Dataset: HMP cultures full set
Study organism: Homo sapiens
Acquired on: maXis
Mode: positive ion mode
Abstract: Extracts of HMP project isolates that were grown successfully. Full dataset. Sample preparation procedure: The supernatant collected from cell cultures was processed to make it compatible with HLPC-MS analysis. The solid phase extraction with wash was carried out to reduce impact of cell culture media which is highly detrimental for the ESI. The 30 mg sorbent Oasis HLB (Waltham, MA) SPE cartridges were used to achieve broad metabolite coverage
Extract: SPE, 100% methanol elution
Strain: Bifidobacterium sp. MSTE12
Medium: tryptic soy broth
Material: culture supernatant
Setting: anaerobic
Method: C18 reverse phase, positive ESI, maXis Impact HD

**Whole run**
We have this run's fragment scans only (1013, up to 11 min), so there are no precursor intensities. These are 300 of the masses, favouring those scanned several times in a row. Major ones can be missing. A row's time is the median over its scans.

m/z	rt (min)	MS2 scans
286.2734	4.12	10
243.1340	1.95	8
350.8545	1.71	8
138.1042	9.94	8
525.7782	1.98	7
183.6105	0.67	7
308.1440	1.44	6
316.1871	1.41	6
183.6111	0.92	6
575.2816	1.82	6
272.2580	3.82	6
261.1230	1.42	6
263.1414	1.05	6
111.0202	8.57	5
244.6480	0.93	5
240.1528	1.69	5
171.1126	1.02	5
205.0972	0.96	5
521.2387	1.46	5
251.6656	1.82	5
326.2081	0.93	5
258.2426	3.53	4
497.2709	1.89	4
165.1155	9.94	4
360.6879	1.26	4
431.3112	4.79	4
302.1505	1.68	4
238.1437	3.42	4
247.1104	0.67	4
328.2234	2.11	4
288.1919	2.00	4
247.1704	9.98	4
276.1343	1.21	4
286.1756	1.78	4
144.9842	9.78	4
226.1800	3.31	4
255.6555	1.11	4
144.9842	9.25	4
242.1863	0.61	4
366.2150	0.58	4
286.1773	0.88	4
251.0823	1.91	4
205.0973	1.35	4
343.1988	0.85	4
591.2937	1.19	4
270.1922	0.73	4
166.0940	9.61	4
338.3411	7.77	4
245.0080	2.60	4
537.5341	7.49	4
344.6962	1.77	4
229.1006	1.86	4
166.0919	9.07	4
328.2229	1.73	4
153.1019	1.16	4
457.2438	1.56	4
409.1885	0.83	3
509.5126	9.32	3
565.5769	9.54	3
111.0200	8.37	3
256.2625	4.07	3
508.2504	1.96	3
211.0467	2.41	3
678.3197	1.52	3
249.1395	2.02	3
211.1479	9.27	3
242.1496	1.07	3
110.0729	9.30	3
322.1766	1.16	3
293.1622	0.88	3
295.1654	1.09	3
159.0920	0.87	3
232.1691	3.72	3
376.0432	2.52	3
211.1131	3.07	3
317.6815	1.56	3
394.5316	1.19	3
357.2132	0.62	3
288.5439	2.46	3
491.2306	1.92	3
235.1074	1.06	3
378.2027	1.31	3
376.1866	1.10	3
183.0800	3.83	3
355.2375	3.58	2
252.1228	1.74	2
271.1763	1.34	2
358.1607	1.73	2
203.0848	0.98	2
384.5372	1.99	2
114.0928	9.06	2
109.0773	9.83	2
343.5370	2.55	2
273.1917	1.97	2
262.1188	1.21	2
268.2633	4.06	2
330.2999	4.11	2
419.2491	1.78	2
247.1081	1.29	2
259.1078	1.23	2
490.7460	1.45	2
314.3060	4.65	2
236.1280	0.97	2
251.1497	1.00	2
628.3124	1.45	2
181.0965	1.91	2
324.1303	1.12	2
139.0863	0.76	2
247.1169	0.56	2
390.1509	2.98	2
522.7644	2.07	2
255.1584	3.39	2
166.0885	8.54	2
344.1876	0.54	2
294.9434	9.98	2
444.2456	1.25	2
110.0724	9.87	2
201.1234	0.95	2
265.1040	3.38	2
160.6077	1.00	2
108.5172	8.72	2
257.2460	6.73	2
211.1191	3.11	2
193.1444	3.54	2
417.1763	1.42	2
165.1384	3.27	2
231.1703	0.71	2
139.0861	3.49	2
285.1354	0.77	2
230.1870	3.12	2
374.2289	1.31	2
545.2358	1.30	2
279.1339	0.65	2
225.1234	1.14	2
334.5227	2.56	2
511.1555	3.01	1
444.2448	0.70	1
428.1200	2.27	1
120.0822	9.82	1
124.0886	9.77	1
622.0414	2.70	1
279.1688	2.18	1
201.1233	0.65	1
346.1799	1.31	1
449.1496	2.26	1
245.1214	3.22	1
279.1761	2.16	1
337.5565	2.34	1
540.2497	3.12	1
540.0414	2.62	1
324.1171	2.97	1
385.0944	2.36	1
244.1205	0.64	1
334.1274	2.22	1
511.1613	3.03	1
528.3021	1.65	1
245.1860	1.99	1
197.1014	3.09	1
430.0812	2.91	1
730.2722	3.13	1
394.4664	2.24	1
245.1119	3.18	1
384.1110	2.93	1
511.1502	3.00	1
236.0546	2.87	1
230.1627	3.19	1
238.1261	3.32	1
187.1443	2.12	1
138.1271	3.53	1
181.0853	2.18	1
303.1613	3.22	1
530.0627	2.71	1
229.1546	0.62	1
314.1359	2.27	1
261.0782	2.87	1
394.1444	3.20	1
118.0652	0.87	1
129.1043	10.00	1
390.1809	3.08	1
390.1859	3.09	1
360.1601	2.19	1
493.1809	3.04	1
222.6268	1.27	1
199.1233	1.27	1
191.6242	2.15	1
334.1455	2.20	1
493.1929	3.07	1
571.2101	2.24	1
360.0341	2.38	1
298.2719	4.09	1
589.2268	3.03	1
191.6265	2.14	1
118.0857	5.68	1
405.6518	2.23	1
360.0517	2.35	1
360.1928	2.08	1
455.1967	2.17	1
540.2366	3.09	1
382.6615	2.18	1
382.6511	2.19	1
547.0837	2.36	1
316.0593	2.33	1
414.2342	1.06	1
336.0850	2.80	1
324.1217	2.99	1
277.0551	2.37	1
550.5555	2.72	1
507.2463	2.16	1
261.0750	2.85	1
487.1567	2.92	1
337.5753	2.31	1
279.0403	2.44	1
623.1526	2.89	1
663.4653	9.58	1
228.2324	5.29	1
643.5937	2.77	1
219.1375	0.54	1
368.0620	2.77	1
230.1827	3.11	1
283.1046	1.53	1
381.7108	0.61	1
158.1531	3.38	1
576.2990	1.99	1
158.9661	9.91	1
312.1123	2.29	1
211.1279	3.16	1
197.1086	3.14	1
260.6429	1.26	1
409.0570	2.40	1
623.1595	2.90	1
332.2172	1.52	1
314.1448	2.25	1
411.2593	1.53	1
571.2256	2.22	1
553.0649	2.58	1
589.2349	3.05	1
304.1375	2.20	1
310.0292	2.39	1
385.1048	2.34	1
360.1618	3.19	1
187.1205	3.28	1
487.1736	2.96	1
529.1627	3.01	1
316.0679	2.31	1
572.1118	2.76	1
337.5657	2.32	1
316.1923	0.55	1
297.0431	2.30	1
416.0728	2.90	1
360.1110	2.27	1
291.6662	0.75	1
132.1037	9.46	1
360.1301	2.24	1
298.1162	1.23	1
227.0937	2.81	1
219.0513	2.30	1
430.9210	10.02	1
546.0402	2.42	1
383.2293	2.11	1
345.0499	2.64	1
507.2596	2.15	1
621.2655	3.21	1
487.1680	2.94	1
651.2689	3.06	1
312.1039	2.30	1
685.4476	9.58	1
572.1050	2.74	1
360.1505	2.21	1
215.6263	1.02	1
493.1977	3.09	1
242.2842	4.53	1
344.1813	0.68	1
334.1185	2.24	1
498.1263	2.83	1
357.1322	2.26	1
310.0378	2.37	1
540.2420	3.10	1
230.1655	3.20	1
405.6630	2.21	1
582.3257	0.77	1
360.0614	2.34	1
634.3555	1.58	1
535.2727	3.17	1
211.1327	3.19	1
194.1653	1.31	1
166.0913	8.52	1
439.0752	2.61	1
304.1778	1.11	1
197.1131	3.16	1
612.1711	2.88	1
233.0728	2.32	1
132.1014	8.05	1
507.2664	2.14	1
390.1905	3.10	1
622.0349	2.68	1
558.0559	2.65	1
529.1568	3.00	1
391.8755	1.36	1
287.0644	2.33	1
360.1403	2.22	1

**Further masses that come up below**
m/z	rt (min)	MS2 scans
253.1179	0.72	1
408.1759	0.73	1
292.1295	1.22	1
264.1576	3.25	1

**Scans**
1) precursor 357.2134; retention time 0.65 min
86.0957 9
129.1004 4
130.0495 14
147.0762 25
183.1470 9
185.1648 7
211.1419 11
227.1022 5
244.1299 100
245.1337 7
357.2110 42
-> [M+H]+ of C16H28N4O5; a weak lead is Ile-Pro-Gln, CCC(C)C(N)C(=O)N1CCCC1C(=O)NC(CCC(N)=O)C(=O)O or something close to it. (p = 0.52).
Annotated peaks: 86.0957: C5H12N+ | 130.0495: C5H8NO3+ | 147.0762: C5H11N2O3+ | 185.1648: C10H21N2O+ (C6H8N2O4 lost) | 211.1419: C11H19N2O2+ (C5H10N2O3 lost) | 227.1022: C10H15N2O4+ (C6H14N2O lost)
Possible structures for C16H28N4O5 [M+H]+ (probability): Ile-Pro-Gln, CCC(C)C(N)C(=O)N1CCCC1C(=O)NC(CCC(N)=O)C(=O)O: 0.26 | Leu-Pro-Gln, CC(C)CC(N)C(=O)N1CCCC1C(=O)NC(CCC(N)=O)C(=O)O: 0.15 | other: 0.59

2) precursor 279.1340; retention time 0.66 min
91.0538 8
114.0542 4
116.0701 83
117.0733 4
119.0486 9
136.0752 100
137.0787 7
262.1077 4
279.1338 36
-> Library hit: tyrosyl-proline; C14H18N2O4; [M+H]+; NC(Cc1ccc(O)cc1)C(=O)N1CCCC1C(=O)O. Belongs to Carboxylic acids and derivatives.
Annotated peaks: 91.0538: C7H7+ benzyl/tropylium | 114.0542: C5H8NO2+ (piece *N1CCCC1C(=O)O) | 116.0701: C5H10NO2+ (piece *N1CCCC1C(=O)O) | 119.0486: C8H7O+ (C6H12N2O3 lost) | 136.0752: C8H10NO+ tyrosine immonium | 262.1077: C14H16NO4+ (NH3 lost) | 279.1338: C14H19N2O4+ (precursor)

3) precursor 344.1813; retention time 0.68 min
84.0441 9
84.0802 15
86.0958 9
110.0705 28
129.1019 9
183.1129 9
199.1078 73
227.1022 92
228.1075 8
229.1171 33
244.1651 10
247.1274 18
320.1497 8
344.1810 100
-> [M+H]+ of C15H25N3O6; a weak lead is Pro-Glu-Val, CC(C)C(NC(=O)C(CCC(=O)O)NC(=O)C1CCCN1)C(=O)O or something close to it. (p = 0.61). Likely class: Carboxylic acids and derivatives.
Annotated peaks: 84.0441: C4H6NO+ | 84.0802: C5H10N+ | 86.0958: C5H12N+ | 110.0705: C5H8N3+ | 129.1019: C6H13N2O+ | 183.1129: C9H15N2O2+ (C6H11NO4 lost) | 199.1078: C9H15N2O3+ (C6H11NO3 lost) | 227.1022: C10H15N2O4+ (C5H11NO2 lost) | 229.1171: C10H17N2O4+ (C5H9NO2 lost) | 244.1651: C11H22N3O3+ (C4H4O3 lost) | 247.1274: C10H19N2O5+ (C5H7NO lost) | 344.1810: C15H26N3O6+ (precursor)

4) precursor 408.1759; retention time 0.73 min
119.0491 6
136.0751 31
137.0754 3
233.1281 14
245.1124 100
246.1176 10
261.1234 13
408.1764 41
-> Likely Tyr-Pro-Glu, NC(Cc1ccc(O)cc1)C(=O)N1CCCC1C(=O)NC(CCC(=O)O)C(=O)O or a close isomer (C19H25N3O7, [M+H]+). (p = 0.76). Likely class: Polypeptides.
Annotated peaks: 119.0491: C8H7O+ | 136.0751: C8H10NO+ | 233.1281: C13H17N2O2+ (C6H9NO5 lost) | 245.1124: C10H17N2O5+ (C9H9NO2 lost) | 261.1234: C14H17N2O3+ (C5H9NO4 lost) | 408.1764: C19H26N3O7+ (precursor)

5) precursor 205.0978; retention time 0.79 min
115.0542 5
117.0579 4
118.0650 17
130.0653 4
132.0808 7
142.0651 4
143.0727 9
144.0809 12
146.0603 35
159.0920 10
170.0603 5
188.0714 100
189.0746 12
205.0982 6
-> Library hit: Tryptophan; C11H12N2O2; [M+H]+; NC(Cc1c[nH]c2ccccc12)C(=O)O. The spectrum does not separate it from O=C(O)CNCc1c[nH]c2ccccc12. Compound class: Organoheterocyclic compounds > Indoles and derivatives.
Annotated peaks: 115.0542: C9H7+ (C2H6N2O2 lost) | 118.0650: C8H8N+ (C3H5NO2 lost) | 130.0653: C9H8N+ (C2H5NO2 lost) | 132.0808: C9H10N+ (C2H3NO2 lost) | 142.0651: C10H8N+ (CH5NO2 lost) | 144.0809: C10H10N+ (CH3NO2 lost) | 146.0603: C9H8NO+ (C2H5NO lost) | 159.0920: C10H11N2+ (CH2O2 lost) | 170.0603: C11H8NO+ (H2O + NH3 lost) | 188.0714: C11H10NO2+ (NH3 lost) | 205.0982: C11H13N2O2+ (precursor)

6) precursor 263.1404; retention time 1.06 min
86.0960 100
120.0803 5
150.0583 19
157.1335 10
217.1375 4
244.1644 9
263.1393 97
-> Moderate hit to H-Ile-Met-OH, S(C)CCC(NC(=O)C(N)C(C)CC)C(=O)O; C11H22N2O3S as [M+H]+. The formula is firmer than the structure. Alternative with the same formula: Leu-met (CSCCC(NC(=O)C(N)CC(C)C)C(=O)O). Class: Organic acids and derivatives / Carboxylic acids and derivatives.
Annotated peaks: 86.0960: C5H12N+ (C6H11NO3S lost) | 120.0803: C8H10N+ | 150.0583: C5H12NO2S+ (C6H11NO lost) | 217.1375: C10H21N2OS+ (CH2O2 lost) | 263.1393: C11H23N2O3S+ (precursor)

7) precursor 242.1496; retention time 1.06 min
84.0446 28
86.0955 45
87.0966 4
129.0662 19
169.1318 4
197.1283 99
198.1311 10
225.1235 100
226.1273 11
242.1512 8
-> [M+H]+ of C11H19N3O3; a weak lead is CC(C)CC1NC(=O)C(CCC(N)=O)NC1=O or something close to it. (p = 0.62). Likely class: Carboxylic acids and derivatives.
Annotated peaks: 84.0446: C4H6NO+ (C7H14N2O2 lost) | 86.0955: C5H12N+ (C6H8N2O3 lost) | 129.0662: C5H9N2O2+ (C6H11NO lost) | 197.1283: C10H17N2O2+ (CH3NO lost) | 225.1235: C11H17N2O3+ (NH3 lost) | 242.1512: C11H20N3O3+ (precursor)

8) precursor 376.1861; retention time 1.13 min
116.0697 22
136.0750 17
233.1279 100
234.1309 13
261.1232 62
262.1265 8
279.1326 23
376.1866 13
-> Likely Pro-Tyr-Pro, O=C(NC(Cc1ccc(O)cc1)C(=O)N1CCCC1C(=O)O)C1CCCN1 or a close isomer (C19H25N3O5, [M+H]+). (p = 0.74).
Annotated peaks: 116.0697: C5H10NO2+ | 136.0750: C8H10NO+ | 233.1279: C13H17N2O2+ (C6H9NO3 lost) | 261.1232: C14H17N2O3+ (C5H9NO2 lost) | 279.1326: C14H19N2O4+ (C5H7NO lost) | 376.1866: C19H26N3O5+ (precursor)

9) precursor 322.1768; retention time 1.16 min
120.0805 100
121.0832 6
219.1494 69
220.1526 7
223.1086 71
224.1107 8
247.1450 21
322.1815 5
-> Likely Val-Phe-Gly, CC(C)C(N)C(=O)NC(Cc1ccccc1)C(=O)NCC(=O)O or a close isomer (C16H23N3O4, [M+H]+). (p = 0.79). Likely class: Polypeptides.
Annotated peaks: 120.0805: C8H10N+ | 219.1494: C13H19N2O+ (C3H5NO3 lost) | 223.1086: C11H15N2O3+ (C5H9NO lost) | 247.1450: C14H19N2O2+ (C2H5NO2 lost)

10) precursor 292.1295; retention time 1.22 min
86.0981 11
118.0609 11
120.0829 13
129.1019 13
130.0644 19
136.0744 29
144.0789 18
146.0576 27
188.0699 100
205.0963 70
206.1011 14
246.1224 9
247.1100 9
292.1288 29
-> Likely NC(CO)C(=O)NC(Cc1c[nH]c2ccccc12)C(=O)O or a close isomer (C14H17N3O4, [M+H]+). (p = 0.73). Likely class: Carboxylic acids and derivatives.
Annotated peaks: 118.0609: C3H8N3O2+ (C11H10O2 lost) | 129.1019: C6H13N2O+ (C8H5NO3 lost) | 130.0644: C9H8N+ (C5H10N2O4 lost) | 136.0744: C8H10NO+ (C6H8N2O3 lost) | 188.0699: C11H10NO2+ (C3H8N2O2 lost) | 205.0963: C11H13N2O2+ (C3H5NO2 lost) | 246.1224: C13H16N3O2+ (CH2O2 lost) | 292.1288: C14H18N3O4+ (precursor)

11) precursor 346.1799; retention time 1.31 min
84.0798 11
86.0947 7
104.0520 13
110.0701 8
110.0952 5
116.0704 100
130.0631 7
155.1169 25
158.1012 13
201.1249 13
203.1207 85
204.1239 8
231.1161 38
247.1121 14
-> [M+H]+ of C15H27N3O4S; a weak lead is Val-Met-Pro, CSCCC(NC(=O)C(N)C(C)C)C(=O)N1CCCC1C(=O)O or something close to it. (p = 0.62). Likely class: Carboxylic acids and derivatives.
Annotated peaks: 84.0798: C5H10N+ | 104.0520: C4H10NS+ | 110.0701: C5H8N3+ | 110.0952: C7H12N+ | 116.0704: C5H10NO2+ | 155.1169: C8H15N2O+ (C7H13NO3S lost) | 201.1249: C12H15N3+• | 203.1207: C9H19N2OS+ (C6H9NO3 lost) | 231.1161: C10H19N2O2S+ (C5H9NO2 lost) | 247.1121: C10H19N2O3S+ (C5H9NO lost)

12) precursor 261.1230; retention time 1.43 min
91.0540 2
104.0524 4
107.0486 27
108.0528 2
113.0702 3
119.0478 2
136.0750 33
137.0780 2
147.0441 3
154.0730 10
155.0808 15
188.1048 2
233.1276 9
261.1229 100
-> Level 3: C14H16N2O3 | [M+H]+ | cyclo(tyrosyl-prolyl) or isomer | O=C1C(Cc2ccc(O)cc2)N=C(O)C2CCCN12. Class: Carboxylic acids and derivatives.
Annotated peaks: 91.0540: C7H7+ (C7H10N2O3 lost) | 107.0486: C7H7O+ (C7H10N2O2 lost) | 113.0702: C5H9N2O+ (C9H8O2 lost) | 119.0478: C8H7O+ (C6H10N2O2 lost) | 136.0750: C8H10NO+ (C6H7NO2 lost) | 147.0441: C9H7O2+ (C5H10N2O lost) | 154.0730: C7H10N2O2+• | 155.0808: C7H11N2O2+ (C7H6O lost) | 233.1276: C13H17N2O2+ (CO lost) | 261.1229: C14H17N2O3+ (precursor)

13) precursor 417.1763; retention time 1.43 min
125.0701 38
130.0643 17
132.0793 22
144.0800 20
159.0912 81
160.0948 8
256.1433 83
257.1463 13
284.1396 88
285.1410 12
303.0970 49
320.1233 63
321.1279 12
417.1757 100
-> Likely O=C(O)CC(NC(=O)C(Cc1c[nH]c2ccccc12)NC(=O)C1CCCN1)C(=O)O or a close isomer (C20H24N4O6, [M+H]+). (p = 0.74).
Annotated peaks: 125.0701: C6H9N2O+ | 130.0643: C9H8N+ | 132.0793: C9H10N+ | 144.0800: C10H10N+ | 159.0912: C10H11N2+ | 256.1433: C15H18N3O+ (C5H7NO5 lost) | 284.1396: C16H18N3O2+ (C4H7NO4 lost) | 303.0970: C15H15N2O5+ (C5H10N2O lost) | 320.1233: C15H18N3O5+ (C5H7NO lost) | 417.1757: C20H25N4O6+ (precursor)

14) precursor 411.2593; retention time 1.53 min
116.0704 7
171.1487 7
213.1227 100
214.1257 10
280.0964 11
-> Likely CC(C)C(N)C(=O)NC(C(=O)N1CCCC1C(=O)N1CCCC1C(=O)O)C(C)C or a close isomer (C20H34N4O5, [M+H]+). (p = 0.78). Likely class: Polypeptides.
Annotated peaks: 116.0704: C5H10NO2+ | 171.1487: C9H19N2O+ | 213.1227: C10H17N2O3+ (C10H18N2O2 lost)

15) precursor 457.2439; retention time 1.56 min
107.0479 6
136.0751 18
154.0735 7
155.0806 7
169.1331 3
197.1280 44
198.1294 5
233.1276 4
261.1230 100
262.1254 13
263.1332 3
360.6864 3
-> [M+H]+ of C24H32N4O5; a weak lead is Mabetailiamide, CC(C)C1NC(=O)C2CCCN2C(=O)C(Cc2ccc(O)cc2)NC(=O)C2CCCN2C1=O or something close to it. (p = 0.60). Likely class: Carboxylic acids and derivatives.
Annotated peaks: 107.0479: C7H7O+ | 136.0751: C8H10NO+ | 155.0806: C7H11N2O2+ | 197.1280: C10H17N2O2+ | 261.1230: C14H17N2O3+ (C10H16N2O2 lost)

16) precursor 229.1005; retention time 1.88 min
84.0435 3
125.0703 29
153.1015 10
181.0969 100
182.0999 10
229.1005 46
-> [M+H]+ of C10H16N2O2S; a weak lead is cyclo(methionylpropyl), CSCCC1NC(=O)C2CCCN2C1=O or something close to it. (p = 0.60).
Annotated peaks: 125.0703: C6H9N2O+ (C4H8OS lost) | 153.1015: C8H13N2O+ (C2H4OS lost) | 181.0969: C9H13N2O2+ (CH4S lost) | 229.1005: C10H17N2O2S+ (precursor)

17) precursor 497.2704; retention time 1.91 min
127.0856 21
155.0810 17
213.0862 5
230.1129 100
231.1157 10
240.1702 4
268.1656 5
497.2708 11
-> [M+H]+ of C22H36N6O7; a weak lead is CCC(C)C(NC(=O)C1CCCN1C(=O)CN)C(=O)N1CCCC1C(=O)NC(CC(N)=O)C(=O)O or something close to it. (p = 0.52). Likely class: Polypeptides.
Annotated peaks: 127.0856: C6H11N2O+ | 155.0810: C7H11N2O2+ | 230.1129: C9H16N3O4+ | 240.1702: C12H22N3O2+ | 268.1656: C13H22N3O3+ | 497.2708: C22H37N6O7+ (precursor)

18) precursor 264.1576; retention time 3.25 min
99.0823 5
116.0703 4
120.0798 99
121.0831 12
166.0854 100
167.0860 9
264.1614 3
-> [M+H]+, C15H21NO3, CCCCCC(=O)NC(Cc1ccccc1)C(=O)O, Phe-C6:0 [level 2].
Annotated peaks: 120.0798: C8H10N+ phenylalanine immonium | 166.0854: C9H12NO2+ (piece *NC(Cc1ccccc1)C(=O)O) | 264.1614: C15H22NO3+ (precursor)

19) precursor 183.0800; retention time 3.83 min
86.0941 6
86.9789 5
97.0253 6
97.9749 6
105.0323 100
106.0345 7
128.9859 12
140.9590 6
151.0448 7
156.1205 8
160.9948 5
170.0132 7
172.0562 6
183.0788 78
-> [M+H]+ of C13H10O; best candidate, uncertain: Benzophenone, O=C(c1ccccc1)c1ccccc1. (p = 0.57).
Annotated peaks: 105.0323: C7H5O+ (C6H6 lost) | 183.0788: C13H11O+ (precursor)
Possible structures for C13H10O [M+H]+ (probability): Benzophenone, O=C(c1ccccc1)c1ccccc1: 0.57 | other: 0.43

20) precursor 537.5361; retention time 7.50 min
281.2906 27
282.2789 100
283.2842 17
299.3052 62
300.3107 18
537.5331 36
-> [M+H]+ of C34H68N2O2; a weak lead is N-[2-(hexadecanoylamino)ethyl]hexadecanamide, CCCCCCCCCCCCCCCC(=O)NCCNC(=O)CCCCCCCCCCCCCCC or something close to it. (p = 0.68). Likely class: Fatty Acyls.
Annotated peaks: 282.2789: C18H36NO+ | 299.3052: C18H39N2O+ | 537.5331: C34H69N2O2+ (precursor)

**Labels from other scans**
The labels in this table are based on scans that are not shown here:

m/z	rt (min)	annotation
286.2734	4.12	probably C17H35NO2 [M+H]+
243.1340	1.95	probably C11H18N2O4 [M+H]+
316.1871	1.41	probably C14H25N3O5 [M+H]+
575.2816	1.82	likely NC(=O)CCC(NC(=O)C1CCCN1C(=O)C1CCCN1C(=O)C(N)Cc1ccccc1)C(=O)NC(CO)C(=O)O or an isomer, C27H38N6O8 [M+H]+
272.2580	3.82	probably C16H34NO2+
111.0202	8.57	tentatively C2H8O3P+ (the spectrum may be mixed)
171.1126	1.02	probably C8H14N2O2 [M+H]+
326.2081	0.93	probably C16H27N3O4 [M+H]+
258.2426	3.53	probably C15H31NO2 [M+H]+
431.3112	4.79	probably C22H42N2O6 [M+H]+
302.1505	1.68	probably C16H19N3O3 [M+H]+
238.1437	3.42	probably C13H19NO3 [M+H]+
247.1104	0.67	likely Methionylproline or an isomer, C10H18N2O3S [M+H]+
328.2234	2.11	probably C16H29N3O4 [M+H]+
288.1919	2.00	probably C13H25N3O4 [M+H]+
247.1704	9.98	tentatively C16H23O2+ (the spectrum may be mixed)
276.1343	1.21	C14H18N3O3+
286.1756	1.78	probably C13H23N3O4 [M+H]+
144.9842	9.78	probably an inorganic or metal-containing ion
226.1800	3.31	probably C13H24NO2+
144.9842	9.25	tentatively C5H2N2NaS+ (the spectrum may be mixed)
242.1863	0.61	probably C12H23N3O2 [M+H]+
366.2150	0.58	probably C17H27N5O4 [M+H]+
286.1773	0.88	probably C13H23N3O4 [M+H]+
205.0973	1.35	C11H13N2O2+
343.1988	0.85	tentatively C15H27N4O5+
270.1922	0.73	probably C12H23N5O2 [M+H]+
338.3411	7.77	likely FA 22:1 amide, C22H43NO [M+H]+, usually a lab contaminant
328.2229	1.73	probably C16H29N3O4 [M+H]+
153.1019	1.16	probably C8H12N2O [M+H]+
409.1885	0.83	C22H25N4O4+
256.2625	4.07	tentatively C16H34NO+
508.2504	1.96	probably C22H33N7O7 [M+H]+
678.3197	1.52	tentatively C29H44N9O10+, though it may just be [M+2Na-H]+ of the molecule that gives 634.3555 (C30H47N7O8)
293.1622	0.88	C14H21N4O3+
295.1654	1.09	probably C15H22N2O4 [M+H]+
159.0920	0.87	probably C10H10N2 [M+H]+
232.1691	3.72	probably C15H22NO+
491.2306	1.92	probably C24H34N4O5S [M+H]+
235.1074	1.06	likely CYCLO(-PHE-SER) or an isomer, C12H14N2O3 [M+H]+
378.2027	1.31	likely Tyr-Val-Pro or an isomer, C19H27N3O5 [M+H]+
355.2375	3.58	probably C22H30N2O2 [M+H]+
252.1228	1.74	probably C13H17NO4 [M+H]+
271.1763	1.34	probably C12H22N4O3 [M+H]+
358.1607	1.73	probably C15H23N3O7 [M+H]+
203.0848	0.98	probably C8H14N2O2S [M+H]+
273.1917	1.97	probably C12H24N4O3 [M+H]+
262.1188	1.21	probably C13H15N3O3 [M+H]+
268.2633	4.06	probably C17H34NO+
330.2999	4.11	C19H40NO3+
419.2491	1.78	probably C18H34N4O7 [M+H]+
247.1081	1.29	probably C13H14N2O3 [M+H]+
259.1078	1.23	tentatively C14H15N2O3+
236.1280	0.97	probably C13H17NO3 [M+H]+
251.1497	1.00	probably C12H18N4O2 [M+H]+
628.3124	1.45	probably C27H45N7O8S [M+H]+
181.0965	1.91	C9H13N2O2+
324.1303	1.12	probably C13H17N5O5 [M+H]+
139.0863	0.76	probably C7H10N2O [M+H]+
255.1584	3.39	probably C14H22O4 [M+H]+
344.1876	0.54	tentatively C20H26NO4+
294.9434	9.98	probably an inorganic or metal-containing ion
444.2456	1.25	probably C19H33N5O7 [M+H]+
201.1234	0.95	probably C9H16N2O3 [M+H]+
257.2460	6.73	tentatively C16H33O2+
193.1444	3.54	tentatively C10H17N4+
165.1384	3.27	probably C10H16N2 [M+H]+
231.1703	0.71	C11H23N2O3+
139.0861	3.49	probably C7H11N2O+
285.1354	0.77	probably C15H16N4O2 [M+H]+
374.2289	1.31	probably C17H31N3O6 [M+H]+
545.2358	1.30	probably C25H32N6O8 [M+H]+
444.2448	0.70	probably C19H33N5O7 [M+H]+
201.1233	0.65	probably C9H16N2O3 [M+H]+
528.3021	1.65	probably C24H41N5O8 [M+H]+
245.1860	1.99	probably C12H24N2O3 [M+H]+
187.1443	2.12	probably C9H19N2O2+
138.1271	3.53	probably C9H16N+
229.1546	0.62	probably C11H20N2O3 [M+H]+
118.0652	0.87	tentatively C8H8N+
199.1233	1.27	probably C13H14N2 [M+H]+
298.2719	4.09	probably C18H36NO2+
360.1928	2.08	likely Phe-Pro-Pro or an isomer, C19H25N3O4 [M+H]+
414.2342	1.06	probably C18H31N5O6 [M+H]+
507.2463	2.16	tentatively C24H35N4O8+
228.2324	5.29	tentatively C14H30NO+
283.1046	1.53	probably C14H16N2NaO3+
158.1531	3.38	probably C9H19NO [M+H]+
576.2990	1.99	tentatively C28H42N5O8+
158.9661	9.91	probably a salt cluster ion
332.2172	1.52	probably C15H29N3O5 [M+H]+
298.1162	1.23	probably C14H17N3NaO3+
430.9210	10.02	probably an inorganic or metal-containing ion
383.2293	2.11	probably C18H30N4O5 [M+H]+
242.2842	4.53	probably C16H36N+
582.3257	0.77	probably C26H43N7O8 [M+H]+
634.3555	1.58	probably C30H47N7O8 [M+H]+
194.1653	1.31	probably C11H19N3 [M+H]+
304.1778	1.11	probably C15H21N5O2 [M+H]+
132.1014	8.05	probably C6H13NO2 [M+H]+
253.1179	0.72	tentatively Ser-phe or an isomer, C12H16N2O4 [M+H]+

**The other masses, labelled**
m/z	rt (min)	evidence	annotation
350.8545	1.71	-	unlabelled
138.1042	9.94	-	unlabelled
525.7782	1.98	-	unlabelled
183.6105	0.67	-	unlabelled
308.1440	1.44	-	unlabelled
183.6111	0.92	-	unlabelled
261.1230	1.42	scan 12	tentatively cyclo(tyrosyl-prolyl) or an isomer, C14H16N2O3 [M+H]+
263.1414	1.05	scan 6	tentatively H-Ile-Met-OH or an isomer, C11H22N2O3S [M+H]+
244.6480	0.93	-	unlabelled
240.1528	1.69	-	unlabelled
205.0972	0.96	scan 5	putatively Tryptophan or an isomer, C11H12N2O2 [M+H]+
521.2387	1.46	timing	probably [2M+H]+ of the molecule that gives 261.1230 (tentatively cyclo(tyrosyl-prolyl) or an isomer)
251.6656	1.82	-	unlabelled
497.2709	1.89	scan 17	tentatively CCC(C)C(NC(=O)C1CCCN1C(=O)CN)C(=O)N1CCCC1C(=O)NC(CC(N)=O)C(=O)O or an isomer, C22H36N6O7 [M+H]+
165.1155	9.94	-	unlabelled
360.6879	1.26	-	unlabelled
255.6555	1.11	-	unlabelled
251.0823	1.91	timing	probably [M+Na]+ of the molecule that gives 229.1006 (tentatively cyclo(methionylpropyl) or an isomer)
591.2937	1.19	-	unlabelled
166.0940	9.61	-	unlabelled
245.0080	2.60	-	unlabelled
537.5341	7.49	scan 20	tentatively N-[2-(hexadecanoylamino)ethyl]hexadecanamide or an isomer, C34H68N2O2 [M+H]+, usually a lab contaminant
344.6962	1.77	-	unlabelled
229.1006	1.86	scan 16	tentatively cyclo(methionylpropyl) or an isomer, C10H16N2O2S [M+H]+
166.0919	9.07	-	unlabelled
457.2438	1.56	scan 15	tentatively Mabetailiamide or an isomer, C24H32N4O5 [M+H]+
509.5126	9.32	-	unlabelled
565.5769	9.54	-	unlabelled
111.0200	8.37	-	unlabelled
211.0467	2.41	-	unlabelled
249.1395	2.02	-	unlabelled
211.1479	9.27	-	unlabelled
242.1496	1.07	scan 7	tentatively CC(C)CC1NC(=O)C(CCC(N)=O)NC1=O or an isomer, C11H19N3O3 [M+H]+
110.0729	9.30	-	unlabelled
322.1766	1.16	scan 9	likely Val-Phe-Gly or an isomer, C16H23N3O4 [M+H]+
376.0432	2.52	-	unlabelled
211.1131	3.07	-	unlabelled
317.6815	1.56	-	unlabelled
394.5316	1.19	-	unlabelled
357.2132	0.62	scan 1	tentatively Ile-Pro-Gln or an isomer, C16H28N4O5 [M+H]+
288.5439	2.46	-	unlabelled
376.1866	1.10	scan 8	likely Pro-Tyr-Pro or an isomer, C19H25N3O5 [M+H]+
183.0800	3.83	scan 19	tentatively Benzophenone, C13H10O [M+H]+, usually a lab contaminant
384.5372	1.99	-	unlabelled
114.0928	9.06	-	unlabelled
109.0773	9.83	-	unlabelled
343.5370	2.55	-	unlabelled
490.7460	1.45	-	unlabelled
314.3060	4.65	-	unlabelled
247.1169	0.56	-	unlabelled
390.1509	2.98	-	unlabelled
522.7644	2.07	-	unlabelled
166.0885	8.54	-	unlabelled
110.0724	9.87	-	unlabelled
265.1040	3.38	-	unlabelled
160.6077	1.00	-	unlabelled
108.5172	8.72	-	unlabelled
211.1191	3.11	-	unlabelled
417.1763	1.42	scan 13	likely O=C(O)CC(NC(=O)C(Cc1c[nH]c2ccccc12)NC(=O)C1CCCN1)C(=O)O or an isomer, C20H24N4O6 [M+H]+
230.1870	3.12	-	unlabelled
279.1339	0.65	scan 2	putatively tyrosyl-proline, C14H18N2O4 [M+H]+
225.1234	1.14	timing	probably [M+H-NH3]+ of the molecule that gives 242.1496 (tentatively CC(C)CC1NC(=O)C(CCC(N)=O)NC1=O or an isomer)
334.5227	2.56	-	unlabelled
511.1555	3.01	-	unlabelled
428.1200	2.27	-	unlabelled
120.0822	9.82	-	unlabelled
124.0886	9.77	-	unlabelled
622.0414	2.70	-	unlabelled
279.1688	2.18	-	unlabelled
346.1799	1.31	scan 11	tentatively Val-Met-Pro or an isomer, C15H27N3O4S [M+H]+
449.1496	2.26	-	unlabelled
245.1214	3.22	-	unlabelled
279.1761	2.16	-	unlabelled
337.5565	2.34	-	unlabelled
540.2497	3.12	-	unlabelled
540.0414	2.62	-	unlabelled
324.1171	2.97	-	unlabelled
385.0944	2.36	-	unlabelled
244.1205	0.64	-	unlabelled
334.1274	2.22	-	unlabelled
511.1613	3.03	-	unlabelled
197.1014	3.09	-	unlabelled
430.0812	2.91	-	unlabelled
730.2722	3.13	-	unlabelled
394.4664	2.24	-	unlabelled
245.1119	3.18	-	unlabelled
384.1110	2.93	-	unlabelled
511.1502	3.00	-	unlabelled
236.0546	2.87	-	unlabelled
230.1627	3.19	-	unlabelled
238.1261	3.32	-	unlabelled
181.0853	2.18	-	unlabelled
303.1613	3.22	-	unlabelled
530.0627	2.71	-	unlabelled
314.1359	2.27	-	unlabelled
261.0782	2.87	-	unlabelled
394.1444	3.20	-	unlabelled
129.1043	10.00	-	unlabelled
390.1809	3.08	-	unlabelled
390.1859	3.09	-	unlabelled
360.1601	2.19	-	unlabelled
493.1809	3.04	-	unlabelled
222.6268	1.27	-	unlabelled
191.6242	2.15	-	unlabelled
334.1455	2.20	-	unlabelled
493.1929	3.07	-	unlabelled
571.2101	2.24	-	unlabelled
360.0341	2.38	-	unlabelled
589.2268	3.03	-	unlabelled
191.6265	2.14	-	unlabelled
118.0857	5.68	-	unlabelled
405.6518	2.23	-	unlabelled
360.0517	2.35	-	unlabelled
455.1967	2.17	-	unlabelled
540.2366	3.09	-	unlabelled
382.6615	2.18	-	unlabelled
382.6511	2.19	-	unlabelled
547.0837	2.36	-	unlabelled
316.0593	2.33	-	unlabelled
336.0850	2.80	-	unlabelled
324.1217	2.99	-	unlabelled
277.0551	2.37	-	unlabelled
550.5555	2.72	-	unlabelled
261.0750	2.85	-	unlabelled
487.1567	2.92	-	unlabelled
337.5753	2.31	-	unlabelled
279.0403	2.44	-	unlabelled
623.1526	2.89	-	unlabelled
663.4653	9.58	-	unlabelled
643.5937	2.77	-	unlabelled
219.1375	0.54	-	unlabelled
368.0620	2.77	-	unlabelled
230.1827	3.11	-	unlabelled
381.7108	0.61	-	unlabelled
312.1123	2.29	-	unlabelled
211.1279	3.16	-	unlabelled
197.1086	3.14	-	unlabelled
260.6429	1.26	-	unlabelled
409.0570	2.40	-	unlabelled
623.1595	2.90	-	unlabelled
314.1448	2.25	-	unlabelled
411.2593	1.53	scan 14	likely CC(C)C(N)C(=O)NC(C(=O)N1CCCC1C(=O)N1CCCC1C(=O)O)C(C)C or an isomer, C20H34N4O5 [M+H]+
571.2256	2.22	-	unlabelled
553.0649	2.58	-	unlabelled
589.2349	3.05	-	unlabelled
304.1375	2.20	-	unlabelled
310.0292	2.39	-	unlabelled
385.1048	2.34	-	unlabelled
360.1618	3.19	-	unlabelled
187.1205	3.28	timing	probably [M+Na]+ of the molecule that gives 165.1384 (C10H16N2)
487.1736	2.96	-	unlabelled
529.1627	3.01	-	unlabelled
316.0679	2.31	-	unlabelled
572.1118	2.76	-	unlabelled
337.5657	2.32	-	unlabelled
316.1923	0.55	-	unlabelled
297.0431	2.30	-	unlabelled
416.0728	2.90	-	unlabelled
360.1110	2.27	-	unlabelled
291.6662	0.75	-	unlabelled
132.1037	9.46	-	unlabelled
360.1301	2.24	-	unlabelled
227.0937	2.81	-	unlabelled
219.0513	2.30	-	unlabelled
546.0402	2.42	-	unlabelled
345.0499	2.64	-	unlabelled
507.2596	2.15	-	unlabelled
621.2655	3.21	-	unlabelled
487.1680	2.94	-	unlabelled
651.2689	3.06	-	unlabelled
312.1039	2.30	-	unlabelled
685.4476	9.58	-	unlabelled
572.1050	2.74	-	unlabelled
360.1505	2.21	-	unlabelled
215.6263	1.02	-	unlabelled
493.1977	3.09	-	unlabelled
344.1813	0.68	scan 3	tentatively Pro-Glu-Val or an isomer, C15H25N3O6 [M+H]+
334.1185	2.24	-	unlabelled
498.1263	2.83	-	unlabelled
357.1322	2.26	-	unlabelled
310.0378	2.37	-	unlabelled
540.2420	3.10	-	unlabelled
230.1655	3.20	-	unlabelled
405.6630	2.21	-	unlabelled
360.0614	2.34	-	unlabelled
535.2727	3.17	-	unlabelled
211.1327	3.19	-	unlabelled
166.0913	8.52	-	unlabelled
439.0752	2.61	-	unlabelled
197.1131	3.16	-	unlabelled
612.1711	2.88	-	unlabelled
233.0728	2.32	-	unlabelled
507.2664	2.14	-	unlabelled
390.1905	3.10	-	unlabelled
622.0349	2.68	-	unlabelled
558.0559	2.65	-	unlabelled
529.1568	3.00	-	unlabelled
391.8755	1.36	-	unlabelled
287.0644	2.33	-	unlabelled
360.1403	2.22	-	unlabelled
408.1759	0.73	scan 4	likely Tyr-Pro-Glu or an isomer, C19H25N3O7 [M+H]+
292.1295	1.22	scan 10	likely NC(CO)C(=O)NC(Cc1c[nH]c2ccccc12)C(=O)O or an isomer, C14H17N3O4 [M+H]+
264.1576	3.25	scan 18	putatively Phe-C6:0, C15H21NO3 [M+H]+

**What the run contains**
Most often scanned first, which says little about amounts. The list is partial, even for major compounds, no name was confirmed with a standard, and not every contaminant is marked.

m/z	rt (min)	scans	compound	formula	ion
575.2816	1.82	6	likely NC(=O)CCC(NC(=O)C1CCCN1C(=O)C1CCCN1C(=O)C(N)Cc1ccccc1)C(=O)NC(CO)C(=O)O or an isomer	C27H38N6O8	[M+H]+
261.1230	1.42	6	tentatively cyclo(tyrosyl-prolyl) or an isomer	C14H16N2O3	[M+H]+
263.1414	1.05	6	tentatively H-Ile-Met-OH or an isomer	C11H22N2O3S	[M+H]+
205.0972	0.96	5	putatively Tryptophan or an isomer	C11H12N2O2	[M+H]+
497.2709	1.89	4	tentatively CCC(C)C(NC(=O)C1CCCN1C(=O)CN)C(=O)N1CCCC1C(=O)NC(CC(N)=O)C(=O)O or an isomer	C22H36N6O7	[M+H]+
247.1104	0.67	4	likely Methionylproline or an isomer	C10H18N2O3S	[M+H]+
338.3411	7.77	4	likely FA 22:1 amide, usually a lab contaminant	C22H43NO	[M+H]+
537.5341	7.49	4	tentatively N-[2-(hexadecanoylamino)ethyl]hexadecanamide or an isomer, usually a lab contaminant	C34H68N2O2	[M+H]+
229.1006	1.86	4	tentatively cyclo(methionylpropyl) or an isomer	C10H16N2O2S	[M+H]+
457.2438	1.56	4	tentatively Mabetailiamide or an isomer	C24H32N4O5	[M+H]+
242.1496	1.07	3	tentatively CC(C)CC1NC(=O)C(CCC(N)=O)NC1=O or an isomer	C11H19N3O3	[M+H]+
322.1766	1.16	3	likely Val-Phe-Gly or an isomer	C16H23N3O4	[M+H]+
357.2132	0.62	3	tentatively Ile-Pro-Gln or an isomer	C16H28N4O5	[M+H]+
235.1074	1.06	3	likely CYCLO(-PHE-SER) or an isomer	C12H14N2O3	[M+H]+
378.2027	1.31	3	likely Tyr-Val-Pro or an isomer	C19H27N3O5	[M+H]+
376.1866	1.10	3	likely Pro-Tyr-Pro or an isomer	C19H25N3O5	[M+H]+
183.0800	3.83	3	tentatively Benzophenone, usually a lab contaminant	C13H10O	[M+H]+
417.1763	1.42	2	likely O=C(O)CC(NC(=O)C(Cc1c[nH]c2ccccc12)NC(=O)C1CCCN1)C(=O)O or an isomer	C20H24N4O6	[M+H]+
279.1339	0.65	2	putatively tyrosyl-proline	C14H18N2O4	[M+H]+
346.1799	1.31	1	tentatively Val-Met-Pro or an isomer	C15H27N3O4S	[M+H]+
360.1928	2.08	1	likely Phe-Pro-Pro or an isomer	C19H25N3O4	[M+H]+
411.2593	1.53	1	likely CC(C)C(N)C(=O)NC(C(=O)N1CCCC1C(=O)N1CCCC1C(=O)O)C(C)C or an isomer	C20H34N4O5	[M+H]+
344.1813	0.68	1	tentatively Pro-Glu-Val or an isomer	C15H25N3O6	[M+H]+
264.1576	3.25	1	putatively Phe-C6:0	C15H21NO3	[M+H]+
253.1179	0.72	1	tentatively Ser-phe or an isomer	C12H16N2O4	[M+H]+
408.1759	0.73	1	likely Tyr-Pro-Glu or an isomer	C19H25N3O7	[M+H]+
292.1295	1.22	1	likely NC(CO)C(=O)NC(Cc1c[nH]c2ccccc12)C(=O)O or an isomer	C14H17N3O4	[M+H]+